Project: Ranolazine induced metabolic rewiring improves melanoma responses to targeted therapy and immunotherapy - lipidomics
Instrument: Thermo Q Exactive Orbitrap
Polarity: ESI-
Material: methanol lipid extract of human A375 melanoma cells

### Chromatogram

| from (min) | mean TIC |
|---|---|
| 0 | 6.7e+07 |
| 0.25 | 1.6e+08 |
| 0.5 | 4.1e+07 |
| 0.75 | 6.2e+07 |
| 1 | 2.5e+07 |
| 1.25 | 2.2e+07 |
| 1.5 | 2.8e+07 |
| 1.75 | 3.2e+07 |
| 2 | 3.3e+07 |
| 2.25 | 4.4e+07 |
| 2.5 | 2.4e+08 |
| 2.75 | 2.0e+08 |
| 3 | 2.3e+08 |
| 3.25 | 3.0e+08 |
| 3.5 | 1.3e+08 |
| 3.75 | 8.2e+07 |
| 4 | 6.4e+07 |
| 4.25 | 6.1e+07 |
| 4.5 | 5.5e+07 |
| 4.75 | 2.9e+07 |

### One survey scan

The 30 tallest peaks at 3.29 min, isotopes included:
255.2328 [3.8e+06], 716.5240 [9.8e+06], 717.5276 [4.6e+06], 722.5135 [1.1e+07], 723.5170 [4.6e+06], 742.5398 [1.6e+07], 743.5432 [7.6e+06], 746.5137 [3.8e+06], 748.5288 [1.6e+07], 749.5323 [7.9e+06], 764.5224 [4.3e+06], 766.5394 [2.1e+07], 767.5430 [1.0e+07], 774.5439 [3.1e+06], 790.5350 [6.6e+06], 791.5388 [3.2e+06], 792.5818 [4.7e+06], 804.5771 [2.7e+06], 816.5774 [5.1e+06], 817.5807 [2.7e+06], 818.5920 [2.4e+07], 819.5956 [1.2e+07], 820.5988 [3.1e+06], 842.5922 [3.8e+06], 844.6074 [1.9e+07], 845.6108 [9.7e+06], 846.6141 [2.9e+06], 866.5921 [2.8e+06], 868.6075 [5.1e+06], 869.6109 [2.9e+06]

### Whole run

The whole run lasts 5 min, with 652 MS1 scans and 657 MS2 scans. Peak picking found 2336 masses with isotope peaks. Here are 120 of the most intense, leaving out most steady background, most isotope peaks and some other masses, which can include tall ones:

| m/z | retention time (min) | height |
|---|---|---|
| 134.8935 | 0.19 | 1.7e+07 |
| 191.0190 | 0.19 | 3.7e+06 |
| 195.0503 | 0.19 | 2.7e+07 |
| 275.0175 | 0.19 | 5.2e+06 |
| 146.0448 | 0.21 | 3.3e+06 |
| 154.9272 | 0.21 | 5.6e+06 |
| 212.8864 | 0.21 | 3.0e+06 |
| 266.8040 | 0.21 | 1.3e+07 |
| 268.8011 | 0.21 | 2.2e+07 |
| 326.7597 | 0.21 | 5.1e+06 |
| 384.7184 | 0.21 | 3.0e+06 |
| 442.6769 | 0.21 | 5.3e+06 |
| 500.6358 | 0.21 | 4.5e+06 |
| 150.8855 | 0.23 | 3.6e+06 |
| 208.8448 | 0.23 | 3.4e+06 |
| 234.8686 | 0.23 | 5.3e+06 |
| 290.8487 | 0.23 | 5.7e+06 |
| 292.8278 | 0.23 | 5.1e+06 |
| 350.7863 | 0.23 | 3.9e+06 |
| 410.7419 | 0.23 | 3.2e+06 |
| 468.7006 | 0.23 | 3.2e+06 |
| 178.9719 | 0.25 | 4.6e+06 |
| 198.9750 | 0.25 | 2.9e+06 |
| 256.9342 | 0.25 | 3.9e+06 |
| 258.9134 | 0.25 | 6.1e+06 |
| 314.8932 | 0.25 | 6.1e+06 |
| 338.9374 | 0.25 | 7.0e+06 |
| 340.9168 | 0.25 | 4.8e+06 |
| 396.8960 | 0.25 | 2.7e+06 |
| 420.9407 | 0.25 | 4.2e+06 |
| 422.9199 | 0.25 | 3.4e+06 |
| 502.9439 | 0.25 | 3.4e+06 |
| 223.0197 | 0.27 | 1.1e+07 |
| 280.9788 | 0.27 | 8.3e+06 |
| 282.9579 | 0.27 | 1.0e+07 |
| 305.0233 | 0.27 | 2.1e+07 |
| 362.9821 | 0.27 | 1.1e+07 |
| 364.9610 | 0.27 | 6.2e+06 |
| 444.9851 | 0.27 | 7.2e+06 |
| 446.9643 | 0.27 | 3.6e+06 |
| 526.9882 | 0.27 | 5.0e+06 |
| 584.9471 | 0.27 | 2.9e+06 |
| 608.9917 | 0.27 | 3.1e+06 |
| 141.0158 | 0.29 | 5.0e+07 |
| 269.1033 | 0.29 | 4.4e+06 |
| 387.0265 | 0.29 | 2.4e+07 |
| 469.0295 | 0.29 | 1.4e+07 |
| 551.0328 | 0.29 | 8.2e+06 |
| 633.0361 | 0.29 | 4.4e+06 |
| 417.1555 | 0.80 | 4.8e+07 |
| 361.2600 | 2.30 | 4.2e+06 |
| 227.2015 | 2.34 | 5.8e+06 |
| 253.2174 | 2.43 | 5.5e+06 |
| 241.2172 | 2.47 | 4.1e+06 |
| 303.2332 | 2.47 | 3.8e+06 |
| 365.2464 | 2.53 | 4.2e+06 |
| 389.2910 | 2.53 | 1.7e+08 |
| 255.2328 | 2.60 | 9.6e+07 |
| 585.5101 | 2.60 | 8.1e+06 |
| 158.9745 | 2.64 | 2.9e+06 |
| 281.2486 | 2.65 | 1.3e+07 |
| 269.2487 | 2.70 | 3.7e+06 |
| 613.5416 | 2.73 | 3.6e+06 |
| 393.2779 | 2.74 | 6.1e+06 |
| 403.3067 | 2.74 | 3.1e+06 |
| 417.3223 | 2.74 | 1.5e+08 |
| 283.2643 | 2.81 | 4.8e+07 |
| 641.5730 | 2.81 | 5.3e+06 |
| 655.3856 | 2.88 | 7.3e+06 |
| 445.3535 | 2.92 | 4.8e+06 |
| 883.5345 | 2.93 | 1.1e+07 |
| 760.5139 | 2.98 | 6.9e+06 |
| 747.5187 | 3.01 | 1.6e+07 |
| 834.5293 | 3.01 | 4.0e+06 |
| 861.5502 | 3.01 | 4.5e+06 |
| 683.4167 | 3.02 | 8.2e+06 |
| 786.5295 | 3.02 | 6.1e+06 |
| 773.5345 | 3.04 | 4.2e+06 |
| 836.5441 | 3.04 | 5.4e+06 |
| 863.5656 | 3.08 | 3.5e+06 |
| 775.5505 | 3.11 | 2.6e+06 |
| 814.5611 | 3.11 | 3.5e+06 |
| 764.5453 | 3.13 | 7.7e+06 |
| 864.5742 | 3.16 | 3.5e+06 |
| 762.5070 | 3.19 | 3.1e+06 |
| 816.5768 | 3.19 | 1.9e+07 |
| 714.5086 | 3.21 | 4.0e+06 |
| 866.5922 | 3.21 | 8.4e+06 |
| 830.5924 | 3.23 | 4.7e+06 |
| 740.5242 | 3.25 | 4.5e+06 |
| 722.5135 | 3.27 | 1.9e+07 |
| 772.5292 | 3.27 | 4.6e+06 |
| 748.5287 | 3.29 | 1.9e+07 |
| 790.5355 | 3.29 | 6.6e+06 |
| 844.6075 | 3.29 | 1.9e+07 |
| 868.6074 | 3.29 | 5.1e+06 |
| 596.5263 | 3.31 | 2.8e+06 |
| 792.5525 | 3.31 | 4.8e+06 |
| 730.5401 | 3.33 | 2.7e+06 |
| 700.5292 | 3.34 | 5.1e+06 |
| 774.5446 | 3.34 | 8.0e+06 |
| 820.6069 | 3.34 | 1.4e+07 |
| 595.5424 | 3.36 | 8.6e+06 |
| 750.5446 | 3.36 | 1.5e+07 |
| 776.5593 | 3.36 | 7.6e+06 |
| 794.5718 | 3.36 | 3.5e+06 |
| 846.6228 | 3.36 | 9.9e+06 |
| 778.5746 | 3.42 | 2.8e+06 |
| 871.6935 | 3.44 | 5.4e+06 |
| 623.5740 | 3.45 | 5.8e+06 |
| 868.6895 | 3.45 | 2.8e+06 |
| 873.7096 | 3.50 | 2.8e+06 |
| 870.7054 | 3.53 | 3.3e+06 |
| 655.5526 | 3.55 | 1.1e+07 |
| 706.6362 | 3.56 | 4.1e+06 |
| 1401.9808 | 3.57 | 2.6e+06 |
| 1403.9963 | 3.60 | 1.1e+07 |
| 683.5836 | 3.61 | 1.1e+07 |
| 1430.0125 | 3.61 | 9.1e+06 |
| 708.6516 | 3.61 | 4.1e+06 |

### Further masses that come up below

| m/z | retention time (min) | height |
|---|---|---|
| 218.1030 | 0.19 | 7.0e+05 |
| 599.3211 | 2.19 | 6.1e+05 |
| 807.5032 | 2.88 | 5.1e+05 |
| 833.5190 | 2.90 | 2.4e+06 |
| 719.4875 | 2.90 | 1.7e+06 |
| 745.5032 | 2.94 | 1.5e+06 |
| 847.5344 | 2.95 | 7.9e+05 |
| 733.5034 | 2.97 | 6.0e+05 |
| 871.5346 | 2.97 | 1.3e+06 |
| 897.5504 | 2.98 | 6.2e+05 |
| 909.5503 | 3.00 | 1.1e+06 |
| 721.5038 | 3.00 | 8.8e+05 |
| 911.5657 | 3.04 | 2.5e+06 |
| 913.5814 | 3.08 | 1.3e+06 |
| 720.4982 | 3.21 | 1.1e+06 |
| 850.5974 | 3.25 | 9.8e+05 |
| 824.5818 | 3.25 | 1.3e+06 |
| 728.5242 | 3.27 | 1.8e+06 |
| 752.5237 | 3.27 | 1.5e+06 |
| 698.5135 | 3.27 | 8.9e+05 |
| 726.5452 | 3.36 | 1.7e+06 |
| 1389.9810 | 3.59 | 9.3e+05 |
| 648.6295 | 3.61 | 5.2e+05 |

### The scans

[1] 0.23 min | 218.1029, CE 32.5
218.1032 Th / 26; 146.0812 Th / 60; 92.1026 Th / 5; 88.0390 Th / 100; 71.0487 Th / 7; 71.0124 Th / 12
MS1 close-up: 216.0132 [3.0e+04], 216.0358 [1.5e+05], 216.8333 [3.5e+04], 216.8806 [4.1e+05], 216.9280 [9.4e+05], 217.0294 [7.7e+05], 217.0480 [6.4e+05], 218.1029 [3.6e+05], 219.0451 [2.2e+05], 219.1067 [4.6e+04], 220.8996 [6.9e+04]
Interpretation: C9H17NO5, seen as [M-H]-; assigned to pantothenic acid, CC(C)(CO)C(O)C(=O)NCCC(=O)O.

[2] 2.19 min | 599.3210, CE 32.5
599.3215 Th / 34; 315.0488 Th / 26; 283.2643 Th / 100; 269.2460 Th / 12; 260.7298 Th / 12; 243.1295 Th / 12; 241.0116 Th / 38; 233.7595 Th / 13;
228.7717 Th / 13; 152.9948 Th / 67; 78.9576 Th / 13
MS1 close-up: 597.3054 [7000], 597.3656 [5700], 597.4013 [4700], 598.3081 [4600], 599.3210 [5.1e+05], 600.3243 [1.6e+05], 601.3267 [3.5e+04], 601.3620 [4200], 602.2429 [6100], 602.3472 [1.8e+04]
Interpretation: LPI 18:0, C27H53O12P, [M-H]-; lysophosphatidylinositol by its class-specific fragments.
Peak formulas, by exact mass:
  599.3215 precursor
  315.0488 C9H16O10P-
  283.2643 C18H35O2-
  241.0116 C6H10O8P-
  152.9948 C3H6O5P-

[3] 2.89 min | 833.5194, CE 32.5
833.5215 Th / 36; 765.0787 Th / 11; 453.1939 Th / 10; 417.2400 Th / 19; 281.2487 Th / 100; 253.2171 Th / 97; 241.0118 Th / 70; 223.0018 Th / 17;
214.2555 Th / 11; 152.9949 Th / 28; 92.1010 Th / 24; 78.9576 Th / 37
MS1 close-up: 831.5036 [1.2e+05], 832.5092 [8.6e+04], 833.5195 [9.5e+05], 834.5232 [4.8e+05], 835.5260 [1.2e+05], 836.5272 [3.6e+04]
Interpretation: Fragments are those of a phosphatidylinositol. Mass fits PI 16:1_18:1, C43H79O13P, as [M-H]-.
Peak formulas, by exact mass:
  833.5215 precursor
  417.2400 C21H38O6P-
  281.2487 C18H33O2-
  253.2171 C16H29O2-
  241.0118 C6H10O8P-
  223.0018 C6H8O7P-
  152.9949 C3H6O5P-

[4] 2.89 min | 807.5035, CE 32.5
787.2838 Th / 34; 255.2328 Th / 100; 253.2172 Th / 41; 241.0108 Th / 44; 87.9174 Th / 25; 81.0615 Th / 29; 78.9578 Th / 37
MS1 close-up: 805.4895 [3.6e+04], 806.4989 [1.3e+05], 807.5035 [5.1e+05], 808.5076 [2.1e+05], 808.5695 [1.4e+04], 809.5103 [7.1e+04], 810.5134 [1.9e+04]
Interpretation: PI 16:0_16:1, C41H77O13P, [M-H]-; phosphatidylinositol by its class-specific fragments.
Peak formulas, by exact mass:
  255.2328 C16H31O2-
  253.2172 C16H29O2-
  241.0108 C6H10O8P-

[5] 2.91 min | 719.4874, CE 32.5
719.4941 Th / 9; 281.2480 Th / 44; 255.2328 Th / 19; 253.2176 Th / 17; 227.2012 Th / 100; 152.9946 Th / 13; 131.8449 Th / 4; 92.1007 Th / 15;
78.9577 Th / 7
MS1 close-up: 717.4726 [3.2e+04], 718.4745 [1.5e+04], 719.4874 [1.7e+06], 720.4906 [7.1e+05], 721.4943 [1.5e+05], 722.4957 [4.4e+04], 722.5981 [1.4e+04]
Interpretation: phosphatidylglycerol (or its isomer BMP); PG 32:1; C38H73O10P; [M-H]-. Sum composition; the individual chains are not resolved.
Peak formulas, by exact mass:
  719.4941 precursor
  281.2480 C18H33O2-
  255.2328 C16H31O2-
  253.2176 C16H29O2-
  227.2012 C14H27O2-

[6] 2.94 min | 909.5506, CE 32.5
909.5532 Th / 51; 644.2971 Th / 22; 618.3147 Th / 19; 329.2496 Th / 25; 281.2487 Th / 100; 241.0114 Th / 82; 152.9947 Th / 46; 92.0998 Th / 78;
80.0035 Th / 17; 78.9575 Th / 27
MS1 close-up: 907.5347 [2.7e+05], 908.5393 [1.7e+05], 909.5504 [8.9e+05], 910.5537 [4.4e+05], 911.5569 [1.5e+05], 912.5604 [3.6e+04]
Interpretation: PI 18:1_22:5, C49H83O13P, [M-H]-; phosphatidylinositol by its class-specific fragments. Chain lengths come from the fragments; sn-positions and double-bond positions are open.
Peak formulas, by exact mass:
  909.5532 precursor
  644.2971 C31H49O12P-•
  281.2487 C18H33O2-
  241.0114 C6H10O8P-
  152.9947 C3H6O5P-

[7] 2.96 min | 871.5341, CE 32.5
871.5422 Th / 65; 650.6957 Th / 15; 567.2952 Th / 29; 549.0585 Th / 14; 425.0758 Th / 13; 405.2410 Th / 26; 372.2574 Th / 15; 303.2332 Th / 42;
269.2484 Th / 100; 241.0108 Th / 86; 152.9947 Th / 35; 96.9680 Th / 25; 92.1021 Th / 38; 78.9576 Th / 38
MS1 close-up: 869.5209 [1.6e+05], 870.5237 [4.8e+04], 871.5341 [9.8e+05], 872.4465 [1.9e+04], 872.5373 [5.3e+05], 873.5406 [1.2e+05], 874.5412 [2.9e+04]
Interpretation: Fragments are those of a phosphatidylinositol. Mass fits PI 17:0_20:4, C46H81O13P, as [M-H]-.
Peak formulas, by exact mass:
  871.5422 precursor
  405.2410 C20H38O6P-
  303.2332 C20H31O2-
  269.2484 C17H33O2-
  241.0108 C6H10O8P-
  152.9947 C3H6O5P-

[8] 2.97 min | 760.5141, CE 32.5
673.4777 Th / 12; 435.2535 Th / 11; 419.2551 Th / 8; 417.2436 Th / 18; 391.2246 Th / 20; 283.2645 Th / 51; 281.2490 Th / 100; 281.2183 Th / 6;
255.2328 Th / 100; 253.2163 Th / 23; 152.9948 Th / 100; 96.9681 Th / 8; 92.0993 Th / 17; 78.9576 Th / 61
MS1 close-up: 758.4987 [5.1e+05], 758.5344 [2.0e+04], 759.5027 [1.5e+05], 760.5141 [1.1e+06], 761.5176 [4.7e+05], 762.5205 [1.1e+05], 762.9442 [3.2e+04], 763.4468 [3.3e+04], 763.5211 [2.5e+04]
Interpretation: phosphatidylserine; PS 16:0_18:1; C40H76NO10P; [M-H]-.
Peak formulas, by exact mass:
  419.2551 C21H40O6P-
  417.2436 C28H33O3-
  391.2246 C19H36O6P-
  283.2645 C18H35O2-
  281.2490 C18H33O2-
  255.2328 C16H31O2-
  253.2163 C16H29O2-
  152.9948 C3H6O5P-

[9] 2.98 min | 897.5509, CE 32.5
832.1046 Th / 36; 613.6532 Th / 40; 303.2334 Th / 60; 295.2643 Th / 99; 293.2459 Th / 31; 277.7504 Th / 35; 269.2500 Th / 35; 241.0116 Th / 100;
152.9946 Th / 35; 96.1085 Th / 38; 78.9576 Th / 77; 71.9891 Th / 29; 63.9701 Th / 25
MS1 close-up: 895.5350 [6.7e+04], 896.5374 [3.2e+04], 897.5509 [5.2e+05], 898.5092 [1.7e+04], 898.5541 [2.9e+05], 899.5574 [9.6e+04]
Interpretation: PI 19:1_20:4, C48H83O13P, [M-H]-; phosphatidylinositol by its class-specific fragments. Chain lengths come from the fragments; sn-positions and double-bond positions are open.
Peak formulas, by exact mass:
  303.2334 C20H31O2-
  295.2643 C19H35O2-
  241.0116 C6H10O8P-

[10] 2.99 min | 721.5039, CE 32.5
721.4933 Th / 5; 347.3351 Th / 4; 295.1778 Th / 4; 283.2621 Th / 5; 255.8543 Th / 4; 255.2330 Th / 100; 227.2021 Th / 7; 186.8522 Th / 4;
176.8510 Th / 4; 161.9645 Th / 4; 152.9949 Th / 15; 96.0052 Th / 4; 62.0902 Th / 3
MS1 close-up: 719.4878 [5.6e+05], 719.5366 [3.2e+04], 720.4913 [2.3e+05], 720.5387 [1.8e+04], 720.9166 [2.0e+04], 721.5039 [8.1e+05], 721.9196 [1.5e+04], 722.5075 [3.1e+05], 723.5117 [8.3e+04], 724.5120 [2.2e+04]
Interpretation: Lipid: PG 16:0_16:0 (C38H75O10P, [M-H]-). The spectrum gives chain length, not branching or attachment site.
Peak formulas, by exact mass:
  721.4933 precursor
  255.2330 C16H31O2-
  227.2021 C14H27O2-
  152.9949 C3H6O5P-

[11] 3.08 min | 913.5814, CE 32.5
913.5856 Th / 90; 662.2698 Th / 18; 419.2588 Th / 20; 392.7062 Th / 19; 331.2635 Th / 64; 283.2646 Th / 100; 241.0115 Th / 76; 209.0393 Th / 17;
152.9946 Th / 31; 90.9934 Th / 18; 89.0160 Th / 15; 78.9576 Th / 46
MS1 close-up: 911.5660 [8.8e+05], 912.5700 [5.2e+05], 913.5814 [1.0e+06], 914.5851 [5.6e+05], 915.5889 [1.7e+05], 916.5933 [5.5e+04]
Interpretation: The fragments point to phosphatidylinositol: PI 18:0_22:4, C49H87O13P, [M-H]-. Double-bond positions are not determined.
Peak formulas, by exact mass:
  913.5856 precursor
  419.2588 C28H35O3-
  331.2635 C22H35O2-
  283.2646 C18H35O2-
  241.0115 C6H10O8P-

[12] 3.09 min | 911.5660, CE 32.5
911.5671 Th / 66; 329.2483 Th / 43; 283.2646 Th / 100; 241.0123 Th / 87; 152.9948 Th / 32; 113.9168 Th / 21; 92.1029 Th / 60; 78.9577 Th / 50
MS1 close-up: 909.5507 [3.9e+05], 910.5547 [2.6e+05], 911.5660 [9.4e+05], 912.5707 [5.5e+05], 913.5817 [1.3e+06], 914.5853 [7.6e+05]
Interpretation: The fragments point to phosphatidylinositol: PI 18:0_22:5, C49H85O13P, [M-H]-. Chain lengths come from the fragments; sn-positions and double-bond positions are open.
Peak formulas, by exact mass:
  911.5671 precursor
  329.2483 C22H33O2-
  283.2646 C18H35O2-
  241.0123 C6H10O8P-
  152.9948 C3H6O5P-

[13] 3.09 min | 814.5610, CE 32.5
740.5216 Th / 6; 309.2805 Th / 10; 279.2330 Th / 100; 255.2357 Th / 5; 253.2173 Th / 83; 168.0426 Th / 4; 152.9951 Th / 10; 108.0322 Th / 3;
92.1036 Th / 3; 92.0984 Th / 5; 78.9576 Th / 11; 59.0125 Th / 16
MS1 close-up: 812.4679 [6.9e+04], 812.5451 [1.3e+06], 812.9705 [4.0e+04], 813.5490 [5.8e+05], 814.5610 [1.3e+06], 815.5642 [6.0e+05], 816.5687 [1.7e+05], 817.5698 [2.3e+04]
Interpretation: phosphatidylcholine; PC 16:1_18:2; C42H78NO8P; [M+CH3COO]-. Chain lengths come from the fragments; sn-positions and double-bond positions are open.
Peak formulas, by exact mass:
  740.5216 C41H75NO8P- (loss of C3H6O2)
  309.2805 C20H37O2-
  279.2330 C18H31O2-
  253.2173 C16H29O2-
  152.9951 C3H6O5P-

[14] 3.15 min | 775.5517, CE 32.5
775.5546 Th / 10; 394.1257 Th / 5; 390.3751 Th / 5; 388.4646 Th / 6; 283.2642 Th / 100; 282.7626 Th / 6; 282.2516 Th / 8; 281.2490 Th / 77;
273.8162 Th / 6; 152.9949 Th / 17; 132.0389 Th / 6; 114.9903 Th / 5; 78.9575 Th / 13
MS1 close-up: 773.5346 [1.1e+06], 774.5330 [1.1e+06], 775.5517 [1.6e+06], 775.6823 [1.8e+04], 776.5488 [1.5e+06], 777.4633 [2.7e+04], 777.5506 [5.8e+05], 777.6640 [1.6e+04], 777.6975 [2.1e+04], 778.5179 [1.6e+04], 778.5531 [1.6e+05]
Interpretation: Level 3: PG 18:0_18:1 | C42H81O10P | [M-H]-. Double-bond positions are not determined.
Peak formulas, by exact mass:
  775.5546 precursor
  283.2642 C18H35O2-
  281.2490 C18H33O2-
  152.9949 C3H6O5P-

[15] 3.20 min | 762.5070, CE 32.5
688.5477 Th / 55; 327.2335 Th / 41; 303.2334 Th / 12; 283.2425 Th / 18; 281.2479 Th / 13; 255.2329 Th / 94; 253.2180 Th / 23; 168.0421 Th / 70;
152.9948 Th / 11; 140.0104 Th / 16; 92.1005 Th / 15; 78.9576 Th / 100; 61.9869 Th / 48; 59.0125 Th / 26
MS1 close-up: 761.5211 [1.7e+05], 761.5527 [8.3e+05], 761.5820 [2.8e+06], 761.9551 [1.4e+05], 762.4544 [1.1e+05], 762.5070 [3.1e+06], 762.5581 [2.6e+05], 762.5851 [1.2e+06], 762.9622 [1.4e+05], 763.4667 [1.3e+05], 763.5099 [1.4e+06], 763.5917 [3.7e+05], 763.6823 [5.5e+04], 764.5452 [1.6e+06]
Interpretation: Level 3: PE 16:0_22:6 | C43H74NO8P | [M-H]-.
Peak formulas, by exact mass:
  327.2335 C22H31O2-
  303.2334 C20H31O2-
  283.2425 C21H31-
  281.2479 C18H33O2-
  255.2329 C16H31O2-
  253.2180 C16H29O2-
  168.0421 C4H11NO4P-
  152.9948 C3H6O5P-
  140.0104 C6H4O4-•

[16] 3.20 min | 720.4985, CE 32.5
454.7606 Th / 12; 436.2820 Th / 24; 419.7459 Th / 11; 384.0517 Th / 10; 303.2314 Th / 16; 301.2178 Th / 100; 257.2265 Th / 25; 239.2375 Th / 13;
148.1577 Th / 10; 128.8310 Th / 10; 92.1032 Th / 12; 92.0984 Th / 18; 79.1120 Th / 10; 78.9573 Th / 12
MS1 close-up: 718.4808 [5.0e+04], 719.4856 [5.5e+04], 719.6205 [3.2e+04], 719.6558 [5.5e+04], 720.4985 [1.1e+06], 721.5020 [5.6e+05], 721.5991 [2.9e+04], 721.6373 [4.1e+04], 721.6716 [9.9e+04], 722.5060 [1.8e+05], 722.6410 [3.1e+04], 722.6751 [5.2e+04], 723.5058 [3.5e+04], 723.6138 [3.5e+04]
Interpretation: Likely the lipid PE O-36:6 (C41H72NO7P, [M-H]-).
Peak formulas, by exact mass:
  436.2820 C21H43NO6P-
  301.2178 C20H29O2-
  257.2265 C19H29-
  239.2375 C16H31O-

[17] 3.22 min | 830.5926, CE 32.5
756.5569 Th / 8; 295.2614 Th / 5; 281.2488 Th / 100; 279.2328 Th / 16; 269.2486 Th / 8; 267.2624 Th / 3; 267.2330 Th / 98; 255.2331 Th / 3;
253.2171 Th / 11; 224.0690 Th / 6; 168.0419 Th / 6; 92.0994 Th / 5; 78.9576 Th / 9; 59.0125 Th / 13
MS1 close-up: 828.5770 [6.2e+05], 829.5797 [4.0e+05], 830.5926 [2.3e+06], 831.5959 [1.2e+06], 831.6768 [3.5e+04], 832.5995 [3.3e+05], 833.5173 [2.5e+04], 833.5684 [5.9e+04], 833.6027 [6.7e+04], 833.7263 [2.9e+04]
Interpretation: [M+CH3COO]- of PC 17:1_18:1, C43H82NO8P (rule-based lipid annotation). Double-bond positions are not determined.
Peak formulas, by exact mass:
  281.2488 C18H33O2-
  279.2328 C18H31O2-
  269.2486 C17H33O2-
  267.2330 C17H31O2-
  253.2171 C16H29O2-
  224.0690 C7H15NO5P-

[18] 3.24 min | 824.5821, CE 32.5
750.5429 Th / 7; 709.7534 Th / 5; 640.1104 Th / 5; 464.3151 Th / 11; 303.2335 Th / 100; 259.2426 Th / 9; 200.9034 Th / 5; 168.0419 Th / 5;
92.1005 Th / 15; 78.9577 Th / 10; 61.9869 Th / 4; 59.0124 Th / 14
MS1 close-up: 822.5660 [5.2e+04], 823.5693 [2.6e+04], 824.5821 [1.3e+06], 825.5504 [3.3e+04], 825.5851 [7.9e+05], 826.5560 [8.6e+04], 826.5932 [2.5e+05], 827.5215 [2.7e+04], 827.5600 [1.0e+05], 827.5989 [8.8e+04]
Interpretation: A weak lead: PC O-36:5, C44H80NO7P, [M+CH3COO]-.
Peak formulas, by exact mass:
  750.5429 C43H77NO7P- (loss of C3H6O2)
  464.3151 C23H47NO6P-
  303.2335 C20H31O2-
  259.2426 C19H31-

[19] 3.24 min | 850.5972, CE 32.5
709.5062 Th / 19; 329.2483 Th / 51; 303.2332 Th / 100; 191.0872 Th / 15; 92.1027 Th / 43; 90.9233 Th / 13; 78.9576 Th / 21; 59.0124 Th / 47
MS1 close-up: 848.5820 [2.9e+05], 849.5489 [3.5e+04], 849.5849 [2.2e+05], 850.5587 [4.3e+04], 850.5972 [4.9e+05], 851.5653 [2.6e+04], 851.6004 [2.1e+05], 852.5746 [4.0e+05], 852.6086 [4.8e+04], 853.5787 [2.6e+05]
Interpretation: [M+CH3COO]- of PC O-38:6, C46H82NO7P.
Peak formulas, by exact mass:
  709.5062 C40H72NO7P-•
  329.2483 C22H33O2-
  303.2332 C20H31O2-
  191.0872 C15H11-

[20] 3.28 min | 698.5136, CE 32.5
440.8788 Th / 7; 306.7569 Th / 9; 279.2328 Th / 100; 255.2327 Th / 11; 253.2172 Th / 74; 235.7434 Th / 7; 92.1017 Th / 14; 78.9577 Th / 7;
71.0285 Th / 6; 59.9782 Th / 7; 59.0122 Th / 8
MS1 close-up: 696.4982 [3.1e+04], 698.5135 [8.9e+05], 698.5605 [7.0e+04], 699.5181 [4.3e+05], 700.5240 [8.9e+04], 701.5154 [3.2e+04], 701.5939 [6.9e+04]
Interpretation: Likely the lipid PE 34:1 (C39H76NO8P, [M-H-H2O]-). Another ion of the same compound would help confirm this.
Peak formulas, by exact mass:
  279.2328 C18H31O2-
  255.2327 C16H31O2-
  253.2172 C16H29O2-

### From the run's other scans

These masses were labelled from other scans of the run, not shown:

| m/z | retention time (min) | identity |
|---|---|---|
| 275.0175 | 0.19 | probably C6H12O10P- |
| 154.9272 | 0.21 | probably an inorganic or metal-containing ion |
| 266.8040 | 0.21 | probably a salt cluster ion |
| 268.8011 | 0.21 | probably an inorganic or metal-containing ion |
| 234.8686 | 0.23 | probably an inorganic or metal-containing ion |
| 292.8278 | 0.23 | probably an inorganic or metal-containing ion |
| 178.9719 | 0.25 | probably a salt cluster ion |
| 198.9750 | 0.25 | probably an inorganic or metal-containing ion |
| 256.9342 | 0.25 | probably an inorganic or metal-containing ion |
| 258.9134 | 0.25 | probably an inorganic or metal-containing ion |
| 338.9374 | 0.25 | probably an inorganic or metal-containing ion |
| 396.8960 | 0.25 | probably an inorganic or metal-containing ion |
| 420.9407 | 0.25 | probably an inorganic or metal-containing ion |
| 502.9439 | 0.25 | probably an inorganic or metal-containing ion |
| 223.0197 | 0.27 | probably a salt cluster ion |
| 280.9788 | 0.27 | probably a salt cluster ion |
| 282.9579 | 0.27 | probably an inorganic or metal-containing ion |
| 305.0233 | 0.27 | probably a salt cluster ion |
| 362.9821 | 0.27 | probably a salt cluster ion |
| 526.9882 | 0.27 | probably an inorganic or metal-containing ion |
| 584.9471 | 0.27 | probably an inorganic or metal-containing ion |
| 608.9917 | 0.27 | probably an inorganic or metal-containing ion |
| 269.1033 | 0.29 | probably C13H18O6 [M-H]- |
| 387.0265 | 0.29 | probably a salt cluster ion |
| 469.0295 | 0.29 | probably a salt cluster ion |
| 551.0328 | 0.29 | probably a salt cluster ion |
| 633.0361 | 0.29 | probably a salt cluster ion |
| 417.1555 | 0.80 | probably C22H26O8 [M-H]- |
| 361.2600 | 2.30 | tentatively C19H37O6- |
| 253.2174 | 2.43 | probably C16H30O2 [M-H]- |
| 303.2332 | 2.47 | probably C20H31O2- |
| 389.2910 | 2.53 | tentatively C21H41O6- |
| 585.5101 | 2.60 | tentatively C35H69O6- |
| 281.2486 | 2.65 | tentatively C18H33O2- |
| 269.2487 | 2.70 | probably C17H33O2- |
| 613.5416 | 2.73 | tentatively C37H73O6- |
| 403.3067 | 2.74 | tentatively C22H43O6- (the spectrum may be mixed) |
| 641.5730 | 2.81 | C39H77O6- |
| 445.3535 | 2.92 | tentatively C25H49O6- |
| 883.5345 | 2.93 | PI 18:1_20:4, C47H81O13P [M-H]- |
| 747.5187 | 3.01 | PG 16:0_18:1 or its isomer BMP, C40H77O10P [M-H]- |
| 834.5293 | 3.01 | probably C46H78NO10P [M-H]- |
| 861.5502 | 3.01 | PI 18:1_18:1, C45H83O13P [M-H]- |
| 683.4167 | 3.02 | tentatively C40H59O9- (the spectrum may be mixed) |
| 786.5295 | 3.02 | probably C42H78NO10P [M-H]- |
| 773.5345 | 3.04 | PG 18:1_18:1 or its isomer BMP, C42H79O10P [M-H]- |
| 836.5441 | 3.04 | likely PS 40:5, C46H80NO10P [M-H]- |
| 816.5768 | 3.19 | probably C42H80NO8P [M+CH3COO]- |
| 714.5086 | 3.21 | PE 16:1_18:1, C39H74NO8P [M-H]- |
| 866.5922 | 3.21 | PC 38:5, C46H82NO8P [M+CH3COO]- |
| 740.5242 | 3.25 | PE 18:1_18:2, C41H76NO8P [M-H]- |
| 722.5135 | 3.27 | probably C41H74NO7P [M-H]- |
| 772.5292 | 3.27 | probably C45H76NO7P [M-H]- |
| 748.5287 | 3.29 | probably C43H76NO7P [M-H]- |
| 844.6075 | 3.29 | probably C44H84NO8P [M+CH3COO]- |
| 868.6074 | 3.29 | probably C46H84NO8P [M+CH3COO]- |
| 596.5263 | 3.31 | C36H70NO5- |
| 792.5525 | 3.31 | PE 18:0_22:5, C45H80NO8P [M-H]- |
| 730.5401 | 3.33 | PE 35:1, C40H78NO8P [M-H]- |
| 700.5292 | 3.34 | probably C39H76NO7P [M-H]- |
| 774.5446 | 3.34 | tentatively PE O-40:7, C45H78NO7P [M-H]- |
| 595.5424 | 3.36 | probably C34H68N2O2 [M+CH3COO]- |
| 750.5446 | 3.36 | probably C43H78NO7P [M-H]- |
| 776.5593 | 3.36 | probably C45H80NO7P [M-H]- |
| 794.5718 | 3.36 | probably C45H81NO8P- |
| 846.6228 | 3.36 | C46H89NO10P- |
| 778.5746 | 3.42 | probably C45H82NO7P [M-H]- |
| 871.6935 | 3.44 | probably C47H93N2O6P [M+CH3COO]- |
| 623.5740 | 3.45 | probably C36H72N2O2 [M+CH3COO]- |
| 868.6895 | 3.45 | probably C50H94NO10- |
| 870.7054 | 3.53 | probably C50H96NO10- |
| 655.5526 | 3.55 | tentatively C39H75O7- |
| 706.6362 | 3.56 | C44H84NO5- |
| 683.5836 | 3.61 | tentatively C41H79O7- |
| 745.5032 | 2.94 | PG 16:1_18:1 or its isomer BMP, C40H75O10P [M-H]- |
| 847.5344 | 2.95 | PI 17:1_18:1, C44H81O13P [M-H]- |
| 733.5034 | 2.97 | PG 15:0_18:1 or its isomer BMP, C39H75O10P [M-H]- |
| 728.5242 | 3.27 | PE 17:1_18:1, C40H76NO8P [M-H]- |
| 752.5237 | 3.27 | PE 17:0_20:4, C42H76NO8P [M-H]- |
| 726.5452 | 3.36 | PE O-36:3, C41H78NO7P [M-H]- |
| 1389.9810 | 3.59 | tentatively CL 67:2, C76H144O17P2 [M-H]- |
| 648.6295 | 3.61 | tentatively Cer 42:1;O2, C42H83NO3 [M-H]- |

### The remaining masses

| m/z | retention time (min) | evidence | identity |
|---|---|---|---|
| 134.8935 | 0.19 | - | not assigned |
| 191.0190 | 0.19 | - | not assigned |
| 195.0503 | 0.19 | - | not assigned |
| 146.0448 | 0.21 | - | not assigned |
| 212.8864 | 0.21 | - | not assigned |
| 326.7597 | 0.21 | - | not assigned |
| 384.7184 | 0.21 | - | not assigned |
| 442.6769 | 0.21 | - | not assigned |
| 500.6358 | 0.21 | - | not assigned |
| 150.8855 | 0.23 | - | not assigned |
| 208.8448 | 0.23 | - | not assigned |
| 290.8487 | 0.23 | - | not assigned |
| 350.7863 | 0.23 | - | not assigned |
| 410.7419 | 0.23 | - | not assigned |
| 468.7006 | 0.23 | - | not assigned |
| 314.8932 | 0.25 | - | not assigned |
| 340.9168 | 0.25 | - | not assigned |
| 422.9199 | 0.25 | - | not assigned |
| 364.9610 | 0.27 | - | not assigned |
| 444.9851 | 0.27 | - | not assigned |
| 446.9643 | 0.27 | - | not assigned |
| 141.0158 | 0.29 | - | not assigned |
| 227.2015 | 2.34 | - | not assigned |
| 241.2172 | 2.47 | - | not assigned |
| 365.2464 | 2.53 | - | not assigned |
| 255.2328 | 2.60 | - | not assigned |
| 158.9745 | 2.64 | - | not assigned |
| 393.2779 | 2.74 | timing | probably [M+Cl]- of the molecule that gives 403.3067 (tentatively C21H42O4) |
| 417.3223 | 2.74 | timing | probably [M+CH3COO]- of the molecule that gives 403.3067 (tentatively C21H42O4) |
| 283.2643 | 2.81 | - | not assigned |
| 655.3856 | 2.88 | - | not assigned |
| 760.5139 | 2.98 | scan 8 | PS 16:0_18:1, C40H76NO10P [M-H]- |
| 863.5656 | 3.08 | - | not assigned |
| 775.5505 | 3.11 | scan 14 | PG 18:0_18:1 or its isomer BMP, C42H81O10P [M-H]- |
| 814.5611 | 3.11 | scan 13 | PC 16:1_18:2, C42H78NO8P [M+CH3COO]- |
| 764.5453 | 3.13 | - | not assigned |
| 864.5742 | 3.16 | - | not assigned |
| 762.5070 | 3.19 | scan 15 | PE 16:0_22:6, C43H74NO8P [M-H]- |
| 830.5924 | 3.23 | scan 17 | PC 17:1_18:1, C43H82NO8P [M+CH3COO]- |
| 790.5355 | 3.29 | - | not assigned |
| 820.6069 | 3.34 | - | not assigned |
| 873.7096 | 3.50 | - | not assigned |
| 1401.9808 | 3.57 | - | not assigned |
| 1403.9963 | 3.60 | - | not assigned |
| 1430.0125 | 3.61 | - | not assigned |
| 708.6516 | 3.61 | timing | probably [M+CH3COO]- of the molecule that gives 648.6295 (tentatively Cer 42:1;O2) |
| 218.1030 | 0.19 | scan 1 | likely pantothenic acid, C9H17NO5 [M-H]- |
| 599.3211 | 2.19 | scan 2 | LPI 18:0, C27H53O12P [M-H]- |
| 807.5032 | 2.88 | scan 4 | PI 16:0_16:1, C41H77O13P [M-H]- |
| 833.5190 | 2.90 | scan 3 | PI 16:1_18:1, C43H79O13P [M-H]- |
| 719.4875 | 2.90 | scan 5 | PG 32:1 or its isomer BMP, C38H73O10P [M-H]- |
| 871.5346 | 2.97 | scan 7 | PI 17:0_20:4, C46H81O13P [M-H]- |
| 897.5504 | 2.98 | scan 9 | PI 19:1_20:4, C48H83O13P [M-H]- |
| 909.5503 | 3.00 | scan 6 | PI 18:1_22:5, C49H83O13P [M-H]- |
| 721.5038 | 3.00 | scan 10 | PG 16:0_16:0 or its isomer BMP, C38H75O10P [M-H]- |
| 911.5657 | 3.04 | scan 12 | PI 18:0_22:5, C49H85O13P [M-H]- |
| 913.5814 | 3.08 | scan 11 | PI 18:0_22:4, C49H87O13P [M-H]- |
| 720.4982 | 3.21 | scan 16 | likely PE O-36:6, C41H72NO7P [M-H]- |
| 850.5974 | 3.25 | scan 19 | PC O-38:6, C46H82NO7P [M+CH3COO]- |
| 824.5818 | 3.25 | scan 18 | tentatively PC O-36:5, C44H80NO7P [M+CH3COO]- |
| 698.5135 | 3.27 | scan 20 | likely PE 34:1, C39H76NO8P [M-H-H2O]- |

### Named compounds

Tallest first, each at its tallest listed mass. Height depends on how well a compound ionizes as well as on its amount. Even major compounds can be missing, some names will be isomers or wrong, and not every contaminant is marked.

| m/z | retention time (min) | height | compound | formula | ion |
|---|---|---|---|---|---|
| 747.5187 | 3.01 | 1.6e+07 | PG 16:0_18:1 or its isomer BMP | C40H77O10P | [M-H]- |
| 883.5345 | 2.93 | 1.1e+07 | PI 18:1_20:4 | C47H81O13P | [M-H]- |
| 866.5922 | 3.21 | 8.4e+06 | PC 38:5 | C46H82NO8P | [M+CH3COO]- |
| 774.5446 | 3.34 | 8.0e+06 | tentatively PE O-40:7 | C45H78NO7P | [M-H]- |
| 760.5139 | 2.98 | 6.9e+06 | PS 16:0_18:1 | C40H76NO10P | [M-H]- |
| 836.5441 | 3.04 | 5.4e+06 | likely PS 40:5 | C46H80NO10P | [M-H]- |
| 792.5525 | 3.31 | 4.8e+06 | PE 18:0_22:5 | C45H80NO8P | [M-H]- |
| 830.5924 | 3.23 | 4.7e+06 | PC 17:1_18:1 | C43H82NO8P | [M+CH3COO]- |
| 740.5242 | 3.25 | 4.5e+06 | PE 18:1_18:2 | C41H76NO8P | [M-H]- |
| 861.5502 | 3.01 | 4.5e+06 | PI 18:1_18:1 | C45H83O13P | [M-H]- |
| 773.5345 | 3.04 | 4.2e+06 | PG 18:1_18:1 or its isomer BMP | C42H79O10P | [M-H]- |
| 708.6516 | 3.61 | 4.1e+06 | tentatively Cer 42:1;O2 | C42H83NO3 | probably [M+CH3COO]- |
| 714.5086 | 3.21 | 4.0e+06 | PE 16:1_18:1 | C39H74NO8P | [M-H]- |
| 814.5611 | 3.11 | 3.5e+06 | PC 16:1_18:2 | C42H78NO8P | [M+CH3COO]- |
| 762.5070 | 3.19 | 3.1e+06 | PE 16:0_22:6 | C43H74NO8P | [M-H]- |
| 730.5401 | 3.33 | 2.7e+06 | PE 35:1 | C40H78NO8P | [M-H]- |
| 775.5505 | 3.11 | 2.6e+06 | PG 18:0_18:1 or its isomer BMP | C42H81O10P | [M-H]- |
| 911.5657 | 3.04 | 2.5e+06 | PI 18:0_22:5 | C49H85O13P | [M-H]- |
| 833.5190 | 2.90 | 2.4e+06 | PI 16:1_18:1 | C43H79O13P | [M-H]- |
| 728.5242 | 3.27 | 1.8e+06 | PE 17:1_18:1 | C40H76NO8P | [M-H]- |
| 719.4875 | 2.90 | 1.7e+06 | PG 32:1 or its isomer BMP | C38H73O10P | [M-H]- |
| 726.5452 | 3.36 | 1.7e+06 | PE O-36:3 | C41H78NO7P | [M-H]- |
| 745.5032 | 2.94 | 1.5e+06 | PG 16:1_18:1 or its isomer BMP | C40H75O10P | [M-H]- |
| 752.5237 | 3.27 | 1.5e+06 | PE 17:0_20:4 | C42H76NO8P | [M-H]- |
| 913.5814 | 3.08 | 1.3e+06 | PI 18:0_22:4 | C49H87O13P | [M-H]- |
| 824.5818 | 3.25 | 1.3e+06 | tentatively PC O-36:5 | C44H80NO7P | [M+CH3COO]- |
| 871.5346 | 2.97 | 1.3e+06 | PI 17:0_20:4 | C46H81O13P | [M-H]- |
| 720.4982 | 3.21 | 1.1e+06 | likely PE O-36:6 | C41H72NO7P | [M-H]- |
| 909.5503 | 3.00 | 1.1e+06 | PI 18:1_22:5 | C49H83O13P | [M-H]- |
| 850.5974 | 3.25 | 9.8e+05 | PC O-38:6 | C46H82NO7P | [M+CH3COO]- |
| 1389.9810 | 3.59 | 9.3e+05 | tentatively CL 67:2 | C76H144O17P2 | [M-H]- |
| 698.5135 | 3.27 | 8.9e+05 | likely PE 34:1 | C39H76NO8P | [M-H-H2O]- |
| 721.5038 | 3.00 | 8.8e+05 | PG 16:0_16:0 or its isomer BMP | C38H75O10P | [M-H]- |
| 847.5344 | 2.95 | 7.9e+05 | PI 17:1_18:1 | C44H81O13P | [M-H]- |
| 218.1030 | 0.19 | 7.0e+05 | likely pantothenic acid | C9H17NO5 | [M-H]- |
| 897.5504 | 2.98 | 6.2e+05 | PI 19:1_20:4 | C48H83O13P | [M-H]- |
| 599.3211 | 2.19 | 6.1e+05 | LPI 18:0 | C27H53O12P | [M-H]- |
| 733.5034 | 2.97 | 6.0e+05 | PG 15:0_18:1 or its isomer BMP | C39H75O10P | [M-H]- |
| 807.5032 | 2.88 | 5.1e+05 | PI 16:0_16:1 | C41H77O13P | [M-H]- |